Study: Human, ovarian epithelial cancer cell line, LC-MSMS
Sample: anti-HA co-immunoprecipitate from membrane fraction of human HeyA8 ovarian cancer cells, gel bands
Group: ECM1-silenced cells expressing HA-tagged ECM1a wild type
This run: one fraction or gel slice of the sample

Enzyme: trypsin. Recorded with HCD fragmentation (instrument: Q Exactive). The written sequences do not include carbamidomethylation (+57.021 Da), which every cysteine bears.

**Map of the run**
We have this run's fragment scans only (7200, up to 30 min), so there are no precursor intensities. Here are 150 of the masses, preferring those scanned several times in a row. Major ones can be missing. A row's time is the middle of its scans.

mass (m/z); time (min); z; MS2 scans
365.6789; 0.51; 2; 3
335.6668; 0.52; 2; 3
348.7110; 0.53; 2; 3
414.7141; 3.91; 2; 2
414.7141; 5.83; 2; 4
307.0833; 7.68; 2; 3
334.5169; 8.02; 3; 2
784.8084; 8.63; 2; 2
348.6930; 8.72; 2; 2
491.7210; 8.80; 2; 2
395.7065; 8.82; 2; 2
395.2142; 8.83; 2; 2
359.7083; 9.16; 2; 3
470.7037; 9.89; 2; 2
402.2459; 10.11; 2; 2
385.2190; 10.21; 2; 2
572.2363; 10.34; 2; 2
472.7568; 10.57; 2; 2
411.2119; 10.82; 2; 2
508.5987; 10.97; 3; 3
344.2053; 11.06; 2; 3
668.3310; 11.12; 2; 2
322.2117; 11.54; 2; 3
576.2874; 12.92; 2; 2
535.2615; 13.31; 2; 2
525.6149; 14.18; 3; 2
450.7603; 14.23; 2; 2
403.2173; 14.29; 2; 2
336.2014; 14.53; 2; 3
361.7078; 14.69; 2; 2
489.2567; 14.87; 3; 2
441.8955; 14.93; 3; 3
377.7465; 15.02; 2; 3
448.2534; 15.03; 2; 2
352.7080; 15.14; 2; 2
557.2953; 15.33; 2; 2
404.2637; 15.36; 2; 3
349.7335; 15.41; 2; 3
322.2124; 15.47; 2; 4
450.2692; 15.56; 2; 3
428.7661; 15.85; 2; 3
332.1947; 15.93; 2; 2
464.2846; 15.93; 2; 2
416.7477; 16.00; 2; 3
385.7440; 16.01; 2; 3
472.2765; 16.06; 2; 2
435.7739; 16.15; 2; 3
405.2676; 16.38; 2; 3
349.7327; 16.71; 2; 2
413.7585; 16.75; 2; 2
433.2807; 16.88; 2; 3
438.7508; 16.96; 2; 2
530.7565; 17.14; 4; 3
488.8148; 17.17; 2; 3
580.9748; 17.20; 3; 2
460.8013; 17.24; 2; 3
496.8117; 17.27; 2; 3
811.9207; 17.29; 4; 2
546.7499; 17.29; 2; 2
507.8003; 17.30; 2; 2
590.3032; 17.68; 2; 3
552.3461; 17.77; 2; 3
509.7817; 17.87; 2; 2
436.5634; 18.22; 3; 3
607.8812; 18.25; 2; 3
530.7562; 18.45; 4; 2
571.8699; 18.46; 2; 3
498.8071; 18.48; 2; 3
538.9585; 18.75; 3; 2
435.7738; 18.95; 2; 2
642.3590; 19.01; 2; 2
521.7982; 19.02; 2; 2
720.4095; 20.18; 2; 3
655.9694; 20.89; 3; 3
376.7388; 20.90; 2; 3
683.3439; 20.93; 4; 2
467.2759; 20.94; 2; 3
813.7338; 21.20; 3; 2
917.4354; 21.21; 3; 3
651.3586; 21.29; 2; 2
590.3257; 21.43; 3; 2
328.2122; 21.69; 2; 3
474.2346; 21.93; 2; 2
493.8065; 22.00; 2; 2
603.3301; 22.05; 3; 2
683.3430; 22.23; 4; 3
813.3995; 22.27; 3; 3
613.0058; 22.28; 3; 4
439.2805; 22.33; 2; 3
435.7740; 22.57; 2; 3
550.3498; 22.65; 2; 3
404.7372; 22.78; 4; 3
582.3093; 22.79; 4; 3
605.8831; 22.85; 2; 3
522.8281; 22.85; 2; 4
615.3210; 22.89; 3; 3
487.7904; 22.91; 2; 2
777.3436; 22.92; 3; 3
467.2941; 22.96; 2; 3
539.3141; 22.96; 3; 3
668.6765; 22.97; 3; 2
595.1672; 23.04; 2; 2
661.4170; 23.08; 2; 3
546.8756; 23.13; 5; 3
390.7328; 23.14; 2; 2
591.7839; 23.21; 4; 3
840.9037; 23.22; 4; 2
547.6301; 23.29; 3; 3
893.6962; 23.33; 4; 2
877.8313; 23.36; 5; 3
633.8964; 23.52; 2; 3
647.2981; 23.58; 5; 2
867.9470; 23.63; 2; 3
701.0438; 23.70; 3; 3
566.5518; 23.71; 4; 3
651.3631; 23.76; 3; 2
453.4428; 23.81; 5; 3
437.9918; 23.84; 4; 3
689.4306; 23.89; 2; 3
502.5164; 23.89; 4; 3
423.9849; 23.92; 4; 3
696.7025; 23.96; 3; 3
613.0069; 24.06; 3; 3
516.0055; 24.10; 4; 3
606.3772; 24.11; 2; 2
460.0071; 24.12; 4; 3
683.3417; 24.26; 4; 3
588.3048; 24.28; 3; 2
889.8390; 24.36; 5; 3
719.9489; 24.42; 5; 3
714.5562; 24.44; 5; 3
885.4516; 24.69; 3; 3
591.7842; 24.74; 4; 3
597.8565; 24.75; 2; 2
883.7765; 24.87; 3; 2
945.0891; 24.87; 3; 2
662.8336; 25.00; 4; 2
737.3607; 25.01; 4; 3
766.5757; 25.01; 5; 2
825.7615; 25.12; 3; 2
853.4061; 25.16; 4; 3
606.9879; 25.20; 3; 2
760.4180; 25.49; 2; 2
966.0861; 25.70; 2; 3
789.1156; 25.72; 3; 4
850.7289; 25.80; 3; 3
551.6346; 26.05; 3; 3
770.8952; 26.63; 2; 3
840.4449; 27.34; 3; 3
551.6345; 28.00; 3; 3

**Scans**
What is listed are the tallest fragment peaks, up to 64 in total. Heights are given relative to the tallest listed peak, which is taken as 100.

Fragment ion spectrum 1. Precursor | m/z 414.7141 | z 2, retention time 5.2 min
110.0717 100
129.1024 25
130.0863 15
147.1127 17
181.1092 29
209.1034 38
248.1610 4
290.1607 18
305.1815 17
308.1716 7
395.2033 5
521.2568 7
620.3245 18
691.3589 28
Marked peaks: 147.1127 -> y1; 248.1610 -> y2; 305.1815 -> y3; 521.2568 -> y5; 620.3245 -> y6; 691.3589 -> y7; 209.1034 -> b2; 308.1716 -> b3; 395.2033 -> b4; 129.1024 -> y1-H2O; 130.0863 -> y1-NH3; 290.1607 -> b3-H2O; 181.1092 -> a2; 110.0717 -> H immonium
Proposed peptide: HAVSEGTK (very strong)
Source protein: Histone H2B type 1-D (H2BC5, P58876) (or a close relative)

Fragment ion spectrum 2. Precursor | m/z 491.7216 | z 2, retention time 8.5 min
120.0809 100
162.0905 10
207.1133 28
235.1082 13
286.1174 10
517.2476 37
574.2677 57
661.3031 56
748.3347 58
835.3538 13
Marked peaks: 517.2476 -> y7; 574.2677 -> y8; 661.3031 -> y9; 748.3347 -> y10; 235.1082 -> b2; 207.1133 -> a2; 120.0809 -> F immonium
Proposed peptide: FSSSGGGGGGGR (strong)
Source protein: Keratin, type I cytoskeletal 9 (KRT9, P35527) (or a close relative), a common contaminant

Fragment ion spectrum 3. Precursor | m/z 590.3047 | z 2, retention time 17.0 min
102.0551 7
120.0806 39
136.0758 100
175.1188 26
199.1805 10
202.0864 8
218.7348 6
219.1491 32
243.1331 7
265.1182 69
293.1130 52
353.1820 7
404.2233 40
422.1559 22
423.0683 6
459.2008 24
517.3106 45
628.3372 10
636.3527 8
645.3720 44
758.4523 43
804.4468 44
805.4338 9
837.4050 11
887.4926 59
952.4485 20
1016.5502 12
Marked peaks: 175.1188 -> y1; 404.2233 -> y4; 517.3106 -> y5; 645.3720 -> y6; 758.4523 -> y7; 887.4926 -> y8; 1016.5502 -> y9; 293.1130 -> b2; 422.1559 -> b3; 628.3372 -> y6-NH3; 265.1182 -> a2; 243.1331 -> internal EL; 102.0551 -> E immonium; 136.0758 -> Y immonium
Proposed peptide: YEELQITAGR (very strong)
Source protein: Keratin, type II cytoskeletal 1 (KRT1, P04264) (or a close relative), a common contaminant

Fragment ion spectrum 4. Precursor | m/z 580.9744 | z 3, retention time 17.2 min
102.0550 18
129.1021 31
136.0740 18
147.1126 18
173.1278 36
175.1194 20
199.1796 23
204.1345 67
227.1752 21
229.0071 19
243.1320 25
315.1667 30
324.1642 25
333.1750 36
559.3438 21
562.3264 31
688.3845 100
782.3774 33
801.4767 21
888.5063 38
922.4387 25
Marked peaks: 147.1126 -> y1; 204.1345 -> y2; 333.1750 -> y3; 559.3438 -> y5; 688.3845 -> y6; 801.4767 -> y7; 888.5063 -> y8; 324.1642 -> b3; 782.3774 -> b9; 129.1021 -> y1-H2O; 315.1667 -> y3-H2O; 922.4387 -> b11-H2O; 199.1796 -> internal LL-CO; 227.1752 -> internal LL; 243.1320 -> internal LE; 102.0550 -> E immonium
Proposed peptide: VSHVSTGGGASLELLEGK (very strong)
Source protein: Phosphoglycerate kinase 1 (PGK1, P00558) (or a close relative)

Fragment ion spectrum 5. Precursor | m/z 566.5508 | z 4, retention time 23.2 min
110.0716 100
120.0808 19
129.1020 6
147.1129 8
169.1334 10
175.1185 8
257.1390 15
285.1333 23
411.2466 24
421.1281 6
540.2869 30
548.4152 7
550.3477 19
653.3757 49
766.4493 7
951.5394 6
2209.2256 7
Marked peaks: 175.1185 -> y1; 411.2466 -> y3; 540.2869 -> y4; 653.3757 -> y5; 766.4493 -> y6; 951.5394 -> y8; 285.1333 -> b2; 257.1390 -> a2; 110.0716 -> H immonium; 120.0808 -> F immonium
Proposed peptide: HFVDSHHQKPVNAIIEHVR (strong)
Source protein: Staphylococcal nuclease domain-containing protein 1 (SND1, Q7KZF4)

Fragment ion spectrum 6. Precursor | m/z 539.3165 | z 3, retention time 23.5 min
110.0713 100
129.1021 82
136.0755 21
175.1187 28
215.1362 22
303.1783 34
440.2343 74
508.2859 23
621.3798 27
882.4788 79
Marked peaks: 175.1187 -> y1; 303.1783 -> y2; 440.2343 -> y3; 882.4788 -> y7; 508.2859 -> b4; 621.3798 -> b5; 110.0713 -> H immonium
Proposed peptide: KLEHLITELVHQR (very strong)
Source protein: Cytoplasmic dynein 1 heavy chain 1 (DYNC1H1, Q14204)

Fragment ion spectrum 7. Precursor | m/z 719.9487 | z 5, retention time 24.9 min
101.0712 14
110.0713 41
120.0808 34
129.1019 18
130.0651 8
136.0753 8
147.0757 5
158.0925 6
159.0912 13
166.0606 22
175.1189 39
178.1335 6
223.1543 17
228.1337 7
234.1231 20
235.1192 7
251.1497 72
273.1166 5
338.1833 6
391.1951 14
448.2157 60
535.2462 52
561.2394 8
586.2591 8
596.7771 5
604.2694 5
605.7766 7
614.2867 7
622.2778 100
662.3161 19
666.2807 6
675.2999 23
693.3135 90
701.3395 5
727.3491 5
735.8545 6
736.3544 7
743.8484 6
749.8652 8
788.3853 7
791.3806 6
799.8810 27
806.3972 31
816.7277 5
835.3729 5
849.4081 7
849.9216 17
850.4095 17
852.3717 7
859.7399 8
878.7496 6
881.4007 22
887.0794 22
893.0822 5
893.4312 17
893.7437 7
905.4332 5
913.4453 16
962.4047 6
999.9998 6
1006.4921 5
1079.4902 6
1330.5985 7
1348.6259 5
Marked peaks: 175.1189 -> y1; 391.1951 -> y3; 448.2157 -> y4; 535.2462 -> y5; 622.2778 -> y6; 693.3135 -> y7; 806.3972 -> y8; 251.1497 -> b2; 338.1833 -> b3; 614.2867 -> b5; 605.7766 -> b10²⁺; 662.3161 -> b11²⁺; 735.8545 -> b12²⁺; 799.8810 -> b13²⁺; 849.4081 -> b14²⁺; 913.4453 -> b15²⁺; 1006.4921 -> b16²⁺; 893.0822 -> b22³⁺; 158.0925 -> y1-NH3; 273.1166 -> y2-NH3; 604.2694 -> y6-H2O; 675.2999 -> y7-H2O; 788.3853 -> y8-H2O; 234.1231 -> b4-H2O²⁺; 596.7771 -> b10-H2O²⁺; 727.3491 -> b12-NH3²⁺; 1330.5985 -> b22-NH3²⁺; 223.1543 -> a2; 228.1337 -> internal QV; 235.1192 -> internal PH; 101.0712 -> Q immonium; 110.0713 -> H immonium; 120.0808 -> F immonium; 159.0912 -> W immonium; 736.3544 -> b12²⁺+i
Proposed peptide: LHSFESHKDEIFQVQWSPHNETILASSGTDR (very strong)
Source protein: Histone-binding protein RBBP4 (RBBP4, Q09028)

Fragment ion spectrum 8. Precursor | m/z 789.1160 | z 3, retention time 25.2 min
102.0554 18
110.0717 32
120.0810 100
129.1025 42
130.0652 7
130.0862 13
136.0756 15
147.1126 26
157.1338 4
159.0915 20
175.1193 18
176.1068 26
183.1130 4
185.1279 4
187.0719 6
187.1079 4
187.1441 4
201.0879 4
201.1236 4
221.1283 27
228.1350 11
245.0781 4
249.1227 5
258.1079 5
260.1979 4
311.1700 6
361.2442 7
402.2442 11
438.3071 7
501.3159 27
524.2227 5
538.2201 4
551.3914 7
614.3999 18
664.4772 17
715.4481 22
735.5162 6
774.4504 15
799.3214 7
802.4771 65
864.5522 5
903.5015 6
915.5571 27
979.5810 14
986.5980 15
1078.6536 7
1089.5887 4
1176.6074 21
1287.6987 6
Marked peaks: 175.1193 -> y1; 402.2442 -> y3; 501.3159 -> y4; 614.3999 -> y5; 715.4481 -> y6; 802.4771 -> y7; 915.5571 -> y8; 986.5980 -> y9; 1287.6987 -> y12; 438.3071 -> b4; 551.3914 -> b5; 664.4772 -> b6; 735.5162 -> b7; 864.5522 -> b8; 979.5810 -> b9; 1078.6536 -> b10; 258.1079 -> internal GEA; 102.0554 -> E immonium
Proposed peptide: KPLVIIAEDVDGEALSTLVLNR (very strong)
Source protein: 60 kDa heat shock protein, mitochondrial (HSPD1, P10809)

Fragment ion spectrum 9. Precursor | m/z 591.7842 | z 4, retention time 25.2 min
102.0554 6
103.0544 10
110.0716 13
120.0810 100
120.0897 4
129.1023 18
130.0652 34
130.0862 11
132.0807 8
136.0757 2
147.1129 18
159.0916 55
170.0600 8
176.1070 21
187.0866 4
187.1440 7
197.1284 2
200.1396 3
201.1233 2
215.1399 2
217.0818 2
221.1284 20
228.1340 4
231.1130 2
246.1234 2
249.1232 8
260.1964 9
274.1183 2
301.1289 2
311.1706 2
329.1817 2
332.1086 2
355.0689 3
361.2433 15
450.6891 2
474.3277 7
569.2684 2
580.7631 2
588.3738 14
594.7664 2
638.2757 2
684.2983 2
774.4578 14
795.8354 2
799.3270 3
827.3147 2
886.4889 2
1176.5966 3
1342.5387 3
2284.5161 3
Marked peaks: 147.1129 -> y1; 260.1964 -> y2; 361.2433 -> y3; 474.3277 -> y4; 588.3738 -> y5; 774.4578 -> y6; 1176.5966 -> y9; 249.1232 -> b2; 594.7664 -> b10²⁺; 638.2757 -> b11²⁺; 795.8354 -> b13²⁺; 129.1023 -> y1-H2O; 130.0862 -> y1-NH3; 231.1130 -> b2-H2O; 221.1284 -> a2; 187.1440 -> internal LT-CO; 197.1284 -> internal LT-H2O; 200.1396 -> internal NL-CO; 201.1233 -> internal LS; 215.1399 -> internal LT; 217.0818 -> internal TD; 228.1340 -> internal NL; 246.1234 -> internal SW-CO; 274.1183 -> internal SW; 301.1289 -> internal WN; 311.1706 -> internal NLT-H2O; 329.1817 -> internal NLT; 332.1086 -> internal TDD; 102.0554 -> E immonium; 110.0716 -> H immonium; 120.0810 -> F immonium; 159.0916 -> W immonium
Proposed peptide: FTDDDKTDHLSWEWNLTIK (very strong)
Source protein: Rho GDP-dissociation inhibitor 1 (ARHGDIA, P52565)

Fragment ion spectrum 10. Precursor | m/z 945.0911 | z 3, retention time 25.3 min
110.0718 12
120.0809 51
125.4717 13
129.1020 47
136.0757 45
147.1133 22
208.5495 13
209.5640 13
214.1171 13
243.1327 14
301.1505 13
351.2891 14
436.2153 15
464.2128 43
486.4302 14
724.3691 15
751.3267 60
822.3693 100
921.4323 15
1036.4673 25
Marked peaks: 147.1133 -> y1; 751.3267 -> y6; 822.3693 -> y7; 921.4323 -> y8; 1036.4673 -> y9; 464.2128 -> b4; 724.3691 -> b6; 129.1020 -> y1-H2O; 214.1171 -> internal NV; 243.1327 -> internal LE; 301.1505 -> internal SNV; 120.0809 -> F immonium; 136.0757 -> Y immonium
Proposed peptide: YSNVIFLEVDVDDCQDVASECEVK (strong)
Source protein: Thioredoxin (TXN, P10599)

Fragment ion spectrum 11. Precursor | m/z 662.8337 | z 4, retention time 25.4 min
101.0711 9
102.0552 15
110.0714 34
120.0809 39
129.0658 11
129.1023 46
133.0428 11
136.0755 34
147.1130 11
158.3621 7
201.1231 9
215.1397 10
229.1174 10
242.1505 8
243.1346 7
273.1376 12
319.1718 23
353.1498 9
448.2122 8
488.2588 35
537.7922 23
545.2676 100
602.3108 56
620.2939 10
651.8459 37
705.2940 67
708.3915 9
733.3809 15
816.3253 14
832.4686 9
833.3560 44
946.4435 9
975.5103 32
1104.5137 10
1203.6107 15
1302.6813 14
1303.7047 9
Marked peaks: 319.1718 -> y3; 448.2122 -> y4; 545.2676 -> y5; 273.1376 -> y5²⁺; 705.2940 -> y6; 353.1498 -> y6²⁺; 833.3560 -> y7; 946.4435 -> y8; 1104.5137 -> y10; 620.2939 -> b5; 733.3809 -> b6; 975.5103 -> b8; 488.2588 -> b8²⁺; 537.7922 -> b9²⁺; 1203.6107 -> b10; 602.3108 -> b10²⁺; 1302.6813 -> b11; 651.8459 -> b11²⁺; 708.3915 -> b12²⁺; 816.3253 -> y7-NH3; 201.1231 -> internal EV-CO; 215.1397 -> internal TL; 229.1174 -> internal EV; 242.1505 -> internal LQ; 243.1346 -> internal LE; 101.0711 -> Q immonium; 102.0552 -> E immonium; 110.0714 -> H immonium; 133.0428 -> C(cam) immonium
Proposed peptide: TMHHLLLEVEVIEGTLQCPESGR (very strong)
Source protein: Multifunctional methyltransferase subunit TRM112-like protein (TRMT112, Q9UI30)

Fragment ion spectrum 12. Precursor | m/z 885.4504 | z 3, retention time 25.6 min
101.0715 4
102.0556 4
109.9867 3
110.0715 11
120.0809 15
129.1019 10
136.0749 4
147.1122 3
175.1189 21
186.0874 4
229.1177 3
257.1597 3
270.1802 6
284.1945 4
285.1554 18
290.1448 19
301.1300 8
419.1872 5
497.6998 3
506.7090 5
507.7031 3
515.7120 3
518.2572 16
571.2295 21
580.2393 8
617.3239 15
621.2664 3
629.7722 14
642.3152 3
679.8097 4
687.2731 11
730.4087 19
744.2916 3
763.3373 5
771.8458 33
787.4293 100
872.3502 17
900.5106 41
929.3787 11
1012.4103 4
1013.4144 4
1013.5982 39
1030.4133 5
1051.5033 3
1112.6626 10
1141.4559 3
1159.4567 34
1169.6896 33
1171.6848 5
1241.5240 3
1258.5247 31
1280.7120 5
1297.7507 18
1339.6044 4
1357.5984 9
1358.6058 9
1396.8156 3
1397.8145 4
Marked peaks: 175.1189 -> y1; 290.1448 -> y2; 419.1872 -> y3; 518.2572 -> y4; 617.3239 -> y5; 730.4087 -> y6; 787.4293 -> y7; 900.5106 -> y8; 1013.5982 -> y9; 1112.6626 -> y10; 1169.6896 -> y11; 1297.7507 -> y12; 1396.8156 -> y13; 301.1300 -> b2; 687.2731 -> b5; 744.2916 -> b6; 872.3502 -> b7; 929.3787 -> b8; 1030.4133 -> b9; 515.7120 -> b9²⁺; 1159.4567 -> b10; 580.2393 -> b10²⁺; 1258.5247 -> b11; 629.7722 -> b11²⁺; 1357.5984 -> b12; 771.8458 -> b14²⁺; 1280.7120 -> y12-NH3; 1012.4103 -> b9-H2O; 506.7090 -> b9-H2O²⁺; 1141.4559 -> b10-H2O; 571.2295 -> b10-H2O²⁺; 1241.5240 -> b11-NH3; 621.2664 -> b11-NH3²⁺; 1339.6044 -> b12-H2O; 763.3373 -> b14-NH3²⁺; 186.0874 -> internal GQ; 229.1177 -> internal EV; 270.1802 -> internal GVL; 284.1945 -> internal LLG; 285.1554 -> internal VQG; 101.0715 -> Q immonium; 102.0556 -> E immonium; 110.0715 -> H immonium; 136.0749 -> Y immonium; 1013.4144 -> b9-H2O+i; 1358.6058 -> b12+i; 1397.8145 -> y13+i
Proposed peptide: HYQEEGQGTEVVQGVLLGLVVEDR (very strong)
Source protein: Eukaryotic translation initiation factor 3 subunit H (EIF3H, O15372)

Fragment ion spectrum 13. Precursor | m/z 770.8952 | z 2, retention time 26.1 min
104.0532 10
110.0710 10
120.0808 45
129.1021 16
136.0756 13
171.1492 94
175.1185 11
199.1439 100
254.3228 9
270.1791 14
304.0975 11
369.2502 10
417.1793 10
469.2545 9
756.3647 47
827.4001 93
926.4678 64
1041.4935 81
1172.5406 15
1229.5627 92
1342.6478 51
Marked peaks: 175.1185 -> y1; 469.2545 -> y3; 756.3647 -> y6; 827.4001 -> y7; 926.4678 -> y8; 1041.4935 -> y9; 1172.5406 -> y10; 1229.5627 -> y11; 1342.6478 -> y12; 199.1439 -> b2; 369.2502 -> b4; 171.1492 -> a2; 270.1791 -> internal VIG; 304.0975 -> internal GMD; 417.1793 -> internal IGMD; 104.0532 -> M immonium; 120.0808 -> F immonium
Proposed peptide: VVIGMDVAASEFFR (very strong)
Source protein: Alpha-enolase (ENO1, P06733)

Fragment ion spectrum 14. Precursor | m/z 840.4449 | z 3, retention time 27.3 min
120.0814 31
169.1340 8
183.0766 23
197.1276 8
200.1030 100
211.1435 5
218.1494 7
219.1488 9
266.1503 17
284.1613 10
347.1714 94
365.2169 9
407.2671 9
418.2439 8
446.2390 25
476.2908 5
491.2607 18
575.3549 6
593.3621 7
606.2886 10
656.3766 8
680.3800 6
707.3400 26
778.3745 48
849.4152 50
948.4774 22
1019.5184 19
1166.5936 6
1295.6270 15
Marked peaks: 218.1494 -> y2; 491.2607 -> y4; 606.2886 -> y5; 707.3400 -> y6; 778.3745 -> y7; 849.4152 -> y8; 948.4774 -> y9; 1019.5184 -> y10; 1166.5936 -> y11; 1295.6270 -> y12; 200.1030 -> b2; 347.1714 -> b3; 446.2390 -> b4; 656.3766 -> b6; 183.0766 -> b2-NH3; 418.2439 -> a4; 169.1340 -> internal VP-CO; 197.1276 -> internal VP; 211.1435 -> internal PL; 266.1503 -> internal PVS-H2O; 284.1613 -> internal PVS; 407.2671 -> internal VPLP; 593.3621 -> internal PLPVSV; 120.0814 -> F immonium
Proposed peptide: AQFVPLPVSVSVEFAVAATDCIAK (very strong)
Source protein: Alpha-2-HS-glycoprotein (AHSG, P12763, Bos taurus), a common contaminant

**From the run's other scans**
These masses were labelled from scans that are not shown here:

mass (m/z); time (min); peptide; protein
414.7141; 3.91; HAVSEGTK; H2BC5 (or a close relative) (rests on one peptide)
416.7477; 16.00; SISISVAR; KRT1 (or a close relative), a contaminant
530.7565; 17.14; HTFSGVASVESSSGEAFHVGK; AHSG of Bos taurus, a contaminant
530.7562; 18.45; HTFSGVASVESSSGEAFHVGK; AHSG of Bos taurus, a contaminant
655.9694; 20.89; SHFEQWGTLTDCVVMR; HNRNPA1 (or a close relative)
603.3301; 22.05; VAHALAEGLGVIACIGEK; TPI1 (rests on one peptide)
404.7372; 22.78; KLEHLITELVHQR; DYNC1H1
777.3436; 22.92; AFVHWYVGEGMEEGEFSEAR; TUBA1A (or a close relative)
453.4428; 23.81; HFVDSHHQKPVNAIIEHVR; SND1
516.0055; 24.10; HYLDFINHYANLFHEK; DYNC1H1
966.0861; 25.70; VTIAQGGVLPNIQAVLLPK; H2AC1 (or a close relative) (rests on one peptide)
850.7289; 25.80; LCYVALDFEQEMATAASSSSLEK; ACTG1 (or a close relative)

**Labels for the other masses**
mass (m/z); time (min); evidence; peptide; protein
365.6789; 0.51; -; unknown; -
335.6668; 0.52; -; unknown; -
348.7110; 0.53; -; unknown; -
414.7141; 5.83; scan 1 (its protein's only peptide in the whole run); HAVSEGTK; H2BC5 (or a close relative) (rests on one peptide)
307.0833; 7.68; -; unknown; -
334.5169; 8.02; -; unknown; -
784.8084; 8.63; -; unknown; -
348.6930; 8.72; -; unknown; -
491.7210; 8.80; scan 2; FSSSGGGGGGGR; KRT9 (or a close relative), a contaminant
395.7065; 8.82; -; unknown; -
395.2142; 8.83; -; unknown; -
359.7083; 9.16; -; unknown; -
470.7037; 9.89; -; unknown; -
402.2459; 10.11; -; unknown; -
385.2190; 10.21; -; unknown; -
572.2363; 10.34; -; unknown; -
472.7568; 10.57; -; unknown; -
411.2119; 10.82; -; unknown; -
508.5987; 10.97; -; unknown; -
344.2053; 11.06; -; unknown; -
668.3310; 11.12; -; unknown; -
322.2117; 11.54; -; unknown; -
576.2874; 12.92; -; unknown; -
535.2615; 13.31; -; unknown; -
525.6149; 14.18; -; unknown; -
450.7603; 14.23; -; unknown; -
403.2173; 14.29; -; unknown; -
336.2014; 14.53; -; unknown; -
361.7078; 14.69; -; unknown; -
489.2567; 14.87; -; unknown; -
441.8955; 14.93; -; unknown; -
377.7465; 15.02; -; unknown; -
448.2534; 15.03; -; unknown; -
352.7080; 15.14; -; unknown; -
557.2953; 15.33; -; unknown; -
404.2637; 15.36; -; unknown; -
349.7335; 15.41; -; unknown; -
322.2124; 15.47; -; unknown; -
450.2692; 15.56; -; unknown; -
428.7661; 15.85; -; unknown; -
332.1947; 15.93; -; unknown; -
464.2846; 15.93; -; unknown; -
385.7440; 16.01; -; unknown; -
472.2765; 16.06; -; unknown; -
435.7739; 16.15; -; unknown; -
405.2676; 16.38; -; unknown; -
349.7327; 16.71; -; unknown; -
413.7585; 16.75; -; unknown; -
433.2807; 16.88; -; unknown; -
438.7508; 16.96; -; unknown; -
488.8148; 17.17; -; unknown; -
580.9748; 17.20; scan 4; VSHVSTGGGASLELLEGK; PGK1 (or a close relative)
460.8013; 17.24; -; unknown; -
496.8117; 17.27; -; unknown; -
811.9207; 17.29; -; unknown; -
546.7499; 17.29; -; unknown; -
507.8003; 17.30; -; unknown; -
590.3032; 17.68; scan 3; YEELQITAGR; KRT1 (or a close relative), a contaminant
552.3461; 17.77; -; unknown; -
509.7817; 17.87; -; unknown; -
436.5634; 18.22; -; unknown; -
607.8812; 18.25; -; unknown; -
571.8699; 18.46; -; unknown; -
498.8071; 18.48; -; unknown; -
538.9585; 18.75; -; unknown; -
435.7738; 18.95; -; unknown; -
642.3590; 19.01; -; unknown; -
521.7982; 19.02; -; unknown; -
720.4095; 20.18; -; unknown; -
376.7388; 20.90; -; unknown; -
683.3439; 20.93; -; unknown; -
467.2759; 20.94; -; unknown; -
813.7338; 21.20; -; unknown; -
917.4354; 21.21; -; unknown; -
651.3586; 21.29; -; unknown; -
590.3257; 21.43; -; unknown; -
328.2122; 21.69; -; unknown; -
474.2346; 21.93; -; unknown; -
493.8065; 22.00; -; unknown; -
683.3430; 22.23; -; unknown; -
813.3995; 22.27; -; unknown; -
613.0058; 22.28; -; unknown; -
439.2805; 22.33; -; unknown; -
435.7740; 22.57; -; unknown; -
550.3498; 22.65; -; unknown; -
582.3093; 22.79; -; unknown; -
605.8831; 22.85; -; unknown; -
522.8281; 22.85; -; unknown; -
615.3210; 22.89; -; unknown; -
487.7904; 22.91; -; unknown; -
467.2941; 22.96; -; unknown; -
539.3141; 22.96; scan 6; KLEHLITELVHQR; DYNC1H1
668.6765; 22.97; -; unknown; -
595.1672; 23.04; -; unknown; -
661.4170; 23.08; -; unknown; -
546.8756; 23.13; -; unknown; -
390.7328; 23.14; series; likely a PEG-type polymer or detergent, in a series 44.026 Da apart in neutral mass; -
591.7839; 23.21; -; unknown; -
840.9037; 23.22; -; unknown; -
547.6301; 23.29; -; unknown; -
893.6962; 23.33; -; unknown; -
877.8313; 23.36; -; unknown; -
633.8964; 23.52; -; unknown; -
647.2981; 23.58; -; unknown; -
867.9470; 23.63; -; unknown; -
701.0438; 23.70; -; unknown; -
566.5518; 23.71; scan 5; HFVDSHHQKPVNAIIEHVR; SND1
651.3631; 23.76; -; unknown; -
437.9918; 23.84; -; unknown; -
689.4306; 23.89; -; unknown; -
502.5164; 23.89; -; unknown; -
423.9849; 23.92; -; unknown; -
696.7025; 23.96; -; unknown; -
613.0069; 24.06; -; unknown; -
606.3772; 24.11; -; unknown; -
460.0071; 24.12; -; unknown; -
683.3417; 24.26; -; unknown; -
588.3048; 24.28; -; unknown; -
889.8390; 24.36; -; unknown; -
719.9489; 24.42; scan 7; LHSFESHKDEIFQVQWSPHNETILASSGTDR; RBBP4
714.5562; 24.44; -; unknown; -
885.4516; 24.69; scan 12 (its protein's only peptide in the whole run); HYQEEGQGTEVVQGVLLGLVVEDR; EIF3H (rests on one peptide)
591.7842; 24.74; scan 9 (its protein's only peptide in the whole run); FTDDDKTDHLSWEWNLTIK; ARHGDIA (rests on one peptide)
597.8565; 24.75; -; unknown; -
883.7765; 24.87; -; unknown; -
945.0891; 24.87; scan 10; YSNVIFLEVDVDDCQDVASECEVK; TXN
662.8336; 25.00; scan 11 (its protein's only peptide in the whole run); TMHHLLLEVEVIEGTLQCPESGR; TRMT112 (rests on one peptide)
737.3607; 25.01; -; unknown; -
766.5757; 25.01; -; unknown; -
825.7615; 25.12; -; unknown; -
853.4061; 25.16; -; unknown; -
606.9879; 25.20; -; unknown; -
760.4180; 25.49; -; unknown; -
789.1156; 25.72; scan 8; KPLVIIAEDVDGEALSTLVLNR; HSPD1
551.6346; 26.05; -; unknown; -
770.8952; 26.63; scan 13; VVIGMDVAASEFFR; ENO1
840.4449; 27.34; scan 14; AQFVPLPVSVSVEFAVAATDCIAK; AHSG of Bos taurus, a contaminant
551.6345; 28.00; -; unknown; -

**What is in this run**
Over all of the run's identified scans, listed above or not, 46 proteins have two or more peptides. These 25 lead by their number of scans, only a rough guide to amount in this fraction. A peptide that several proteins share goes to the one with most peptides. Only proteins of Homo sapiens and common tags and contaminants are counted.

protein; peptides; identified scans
Heat shock protein HSP 90-beta (HSP90AB1, P08238); 5; 37
Keratin, type II cytoskeletal 1 (KRT1, P04264), a common contaminant; 27; 35
Alpha-2-HS-glycoprotein (AHSG, P12763, Bos taurus), a common contaminant; 3; 31
Elongation factor 1-alpha 1 (EEF1A1, P68104) (or a close relative); 5; 30
Trypsin (P00761, Sus scrofa), a common contaminant; 13; 23
Keratin, type I cytoskeletal 9 (KRT9, P35527), a common contaminant; 15; 20
Albumin (ALB, P02769, Bos taurus), a common contaminant; 8; 19
Glyceraldehyde-3-phosphate dehydrogenase (GAPDH, P04406); 5; 17
Keratin, type I cytoskeletal 10 (KRT10, P13645), a common contaminant; 14; 14
Actin, cytoplasmic 2 (ACTG1, P63261) (or a close relative); 8; 12
Keratin, type II cytoskeletal 2 epidermal (KRT2, P35908), a common contaminant; 11; 11
60 kDa heat shock protein, mitochondrial (HSPD1, P10809); 5; 11
Tubulin alpha-1A chain (TUBA1A, Q71U36) (or a close relative); 3; 11
Hornerin (HRNR, Q86YZ3), a common contaminant; 9; 9
Heat shock cognate 71 kDa protein (HSPA8, P11142); 8; 9
Elongation factor 2 (EEF2, P13639); 5; 8
Histone H4 (H4C1, P62805); 4; 8
Heterogeneous nuclear ribonucleoprotein A1 (HNRNPA1, P09651) (or a close relative); 3; 8
Histone-binding protein RBBP4 (RBBP4, Q09028); 2; 8
Keratin, type II cytoskeletal 5 (KRT5, P13647), a common contaminant; 7; 7
Cytoplasmic dynein 1 heavy chain 1 (DYNC1H1, Q14204); 3; 7
Transketolase (TKT, P29401); 3; 7
Keratin, type I cytoskeletal 14 (KRT14, P02533), a common contaminant; 6; 6
ATP-dependent RNA helicase A (DHX9, Q08211); 4; 6
Staphylococcal nuclease domain-containing protein 1 (SND1, Q7KZF4); 2; 6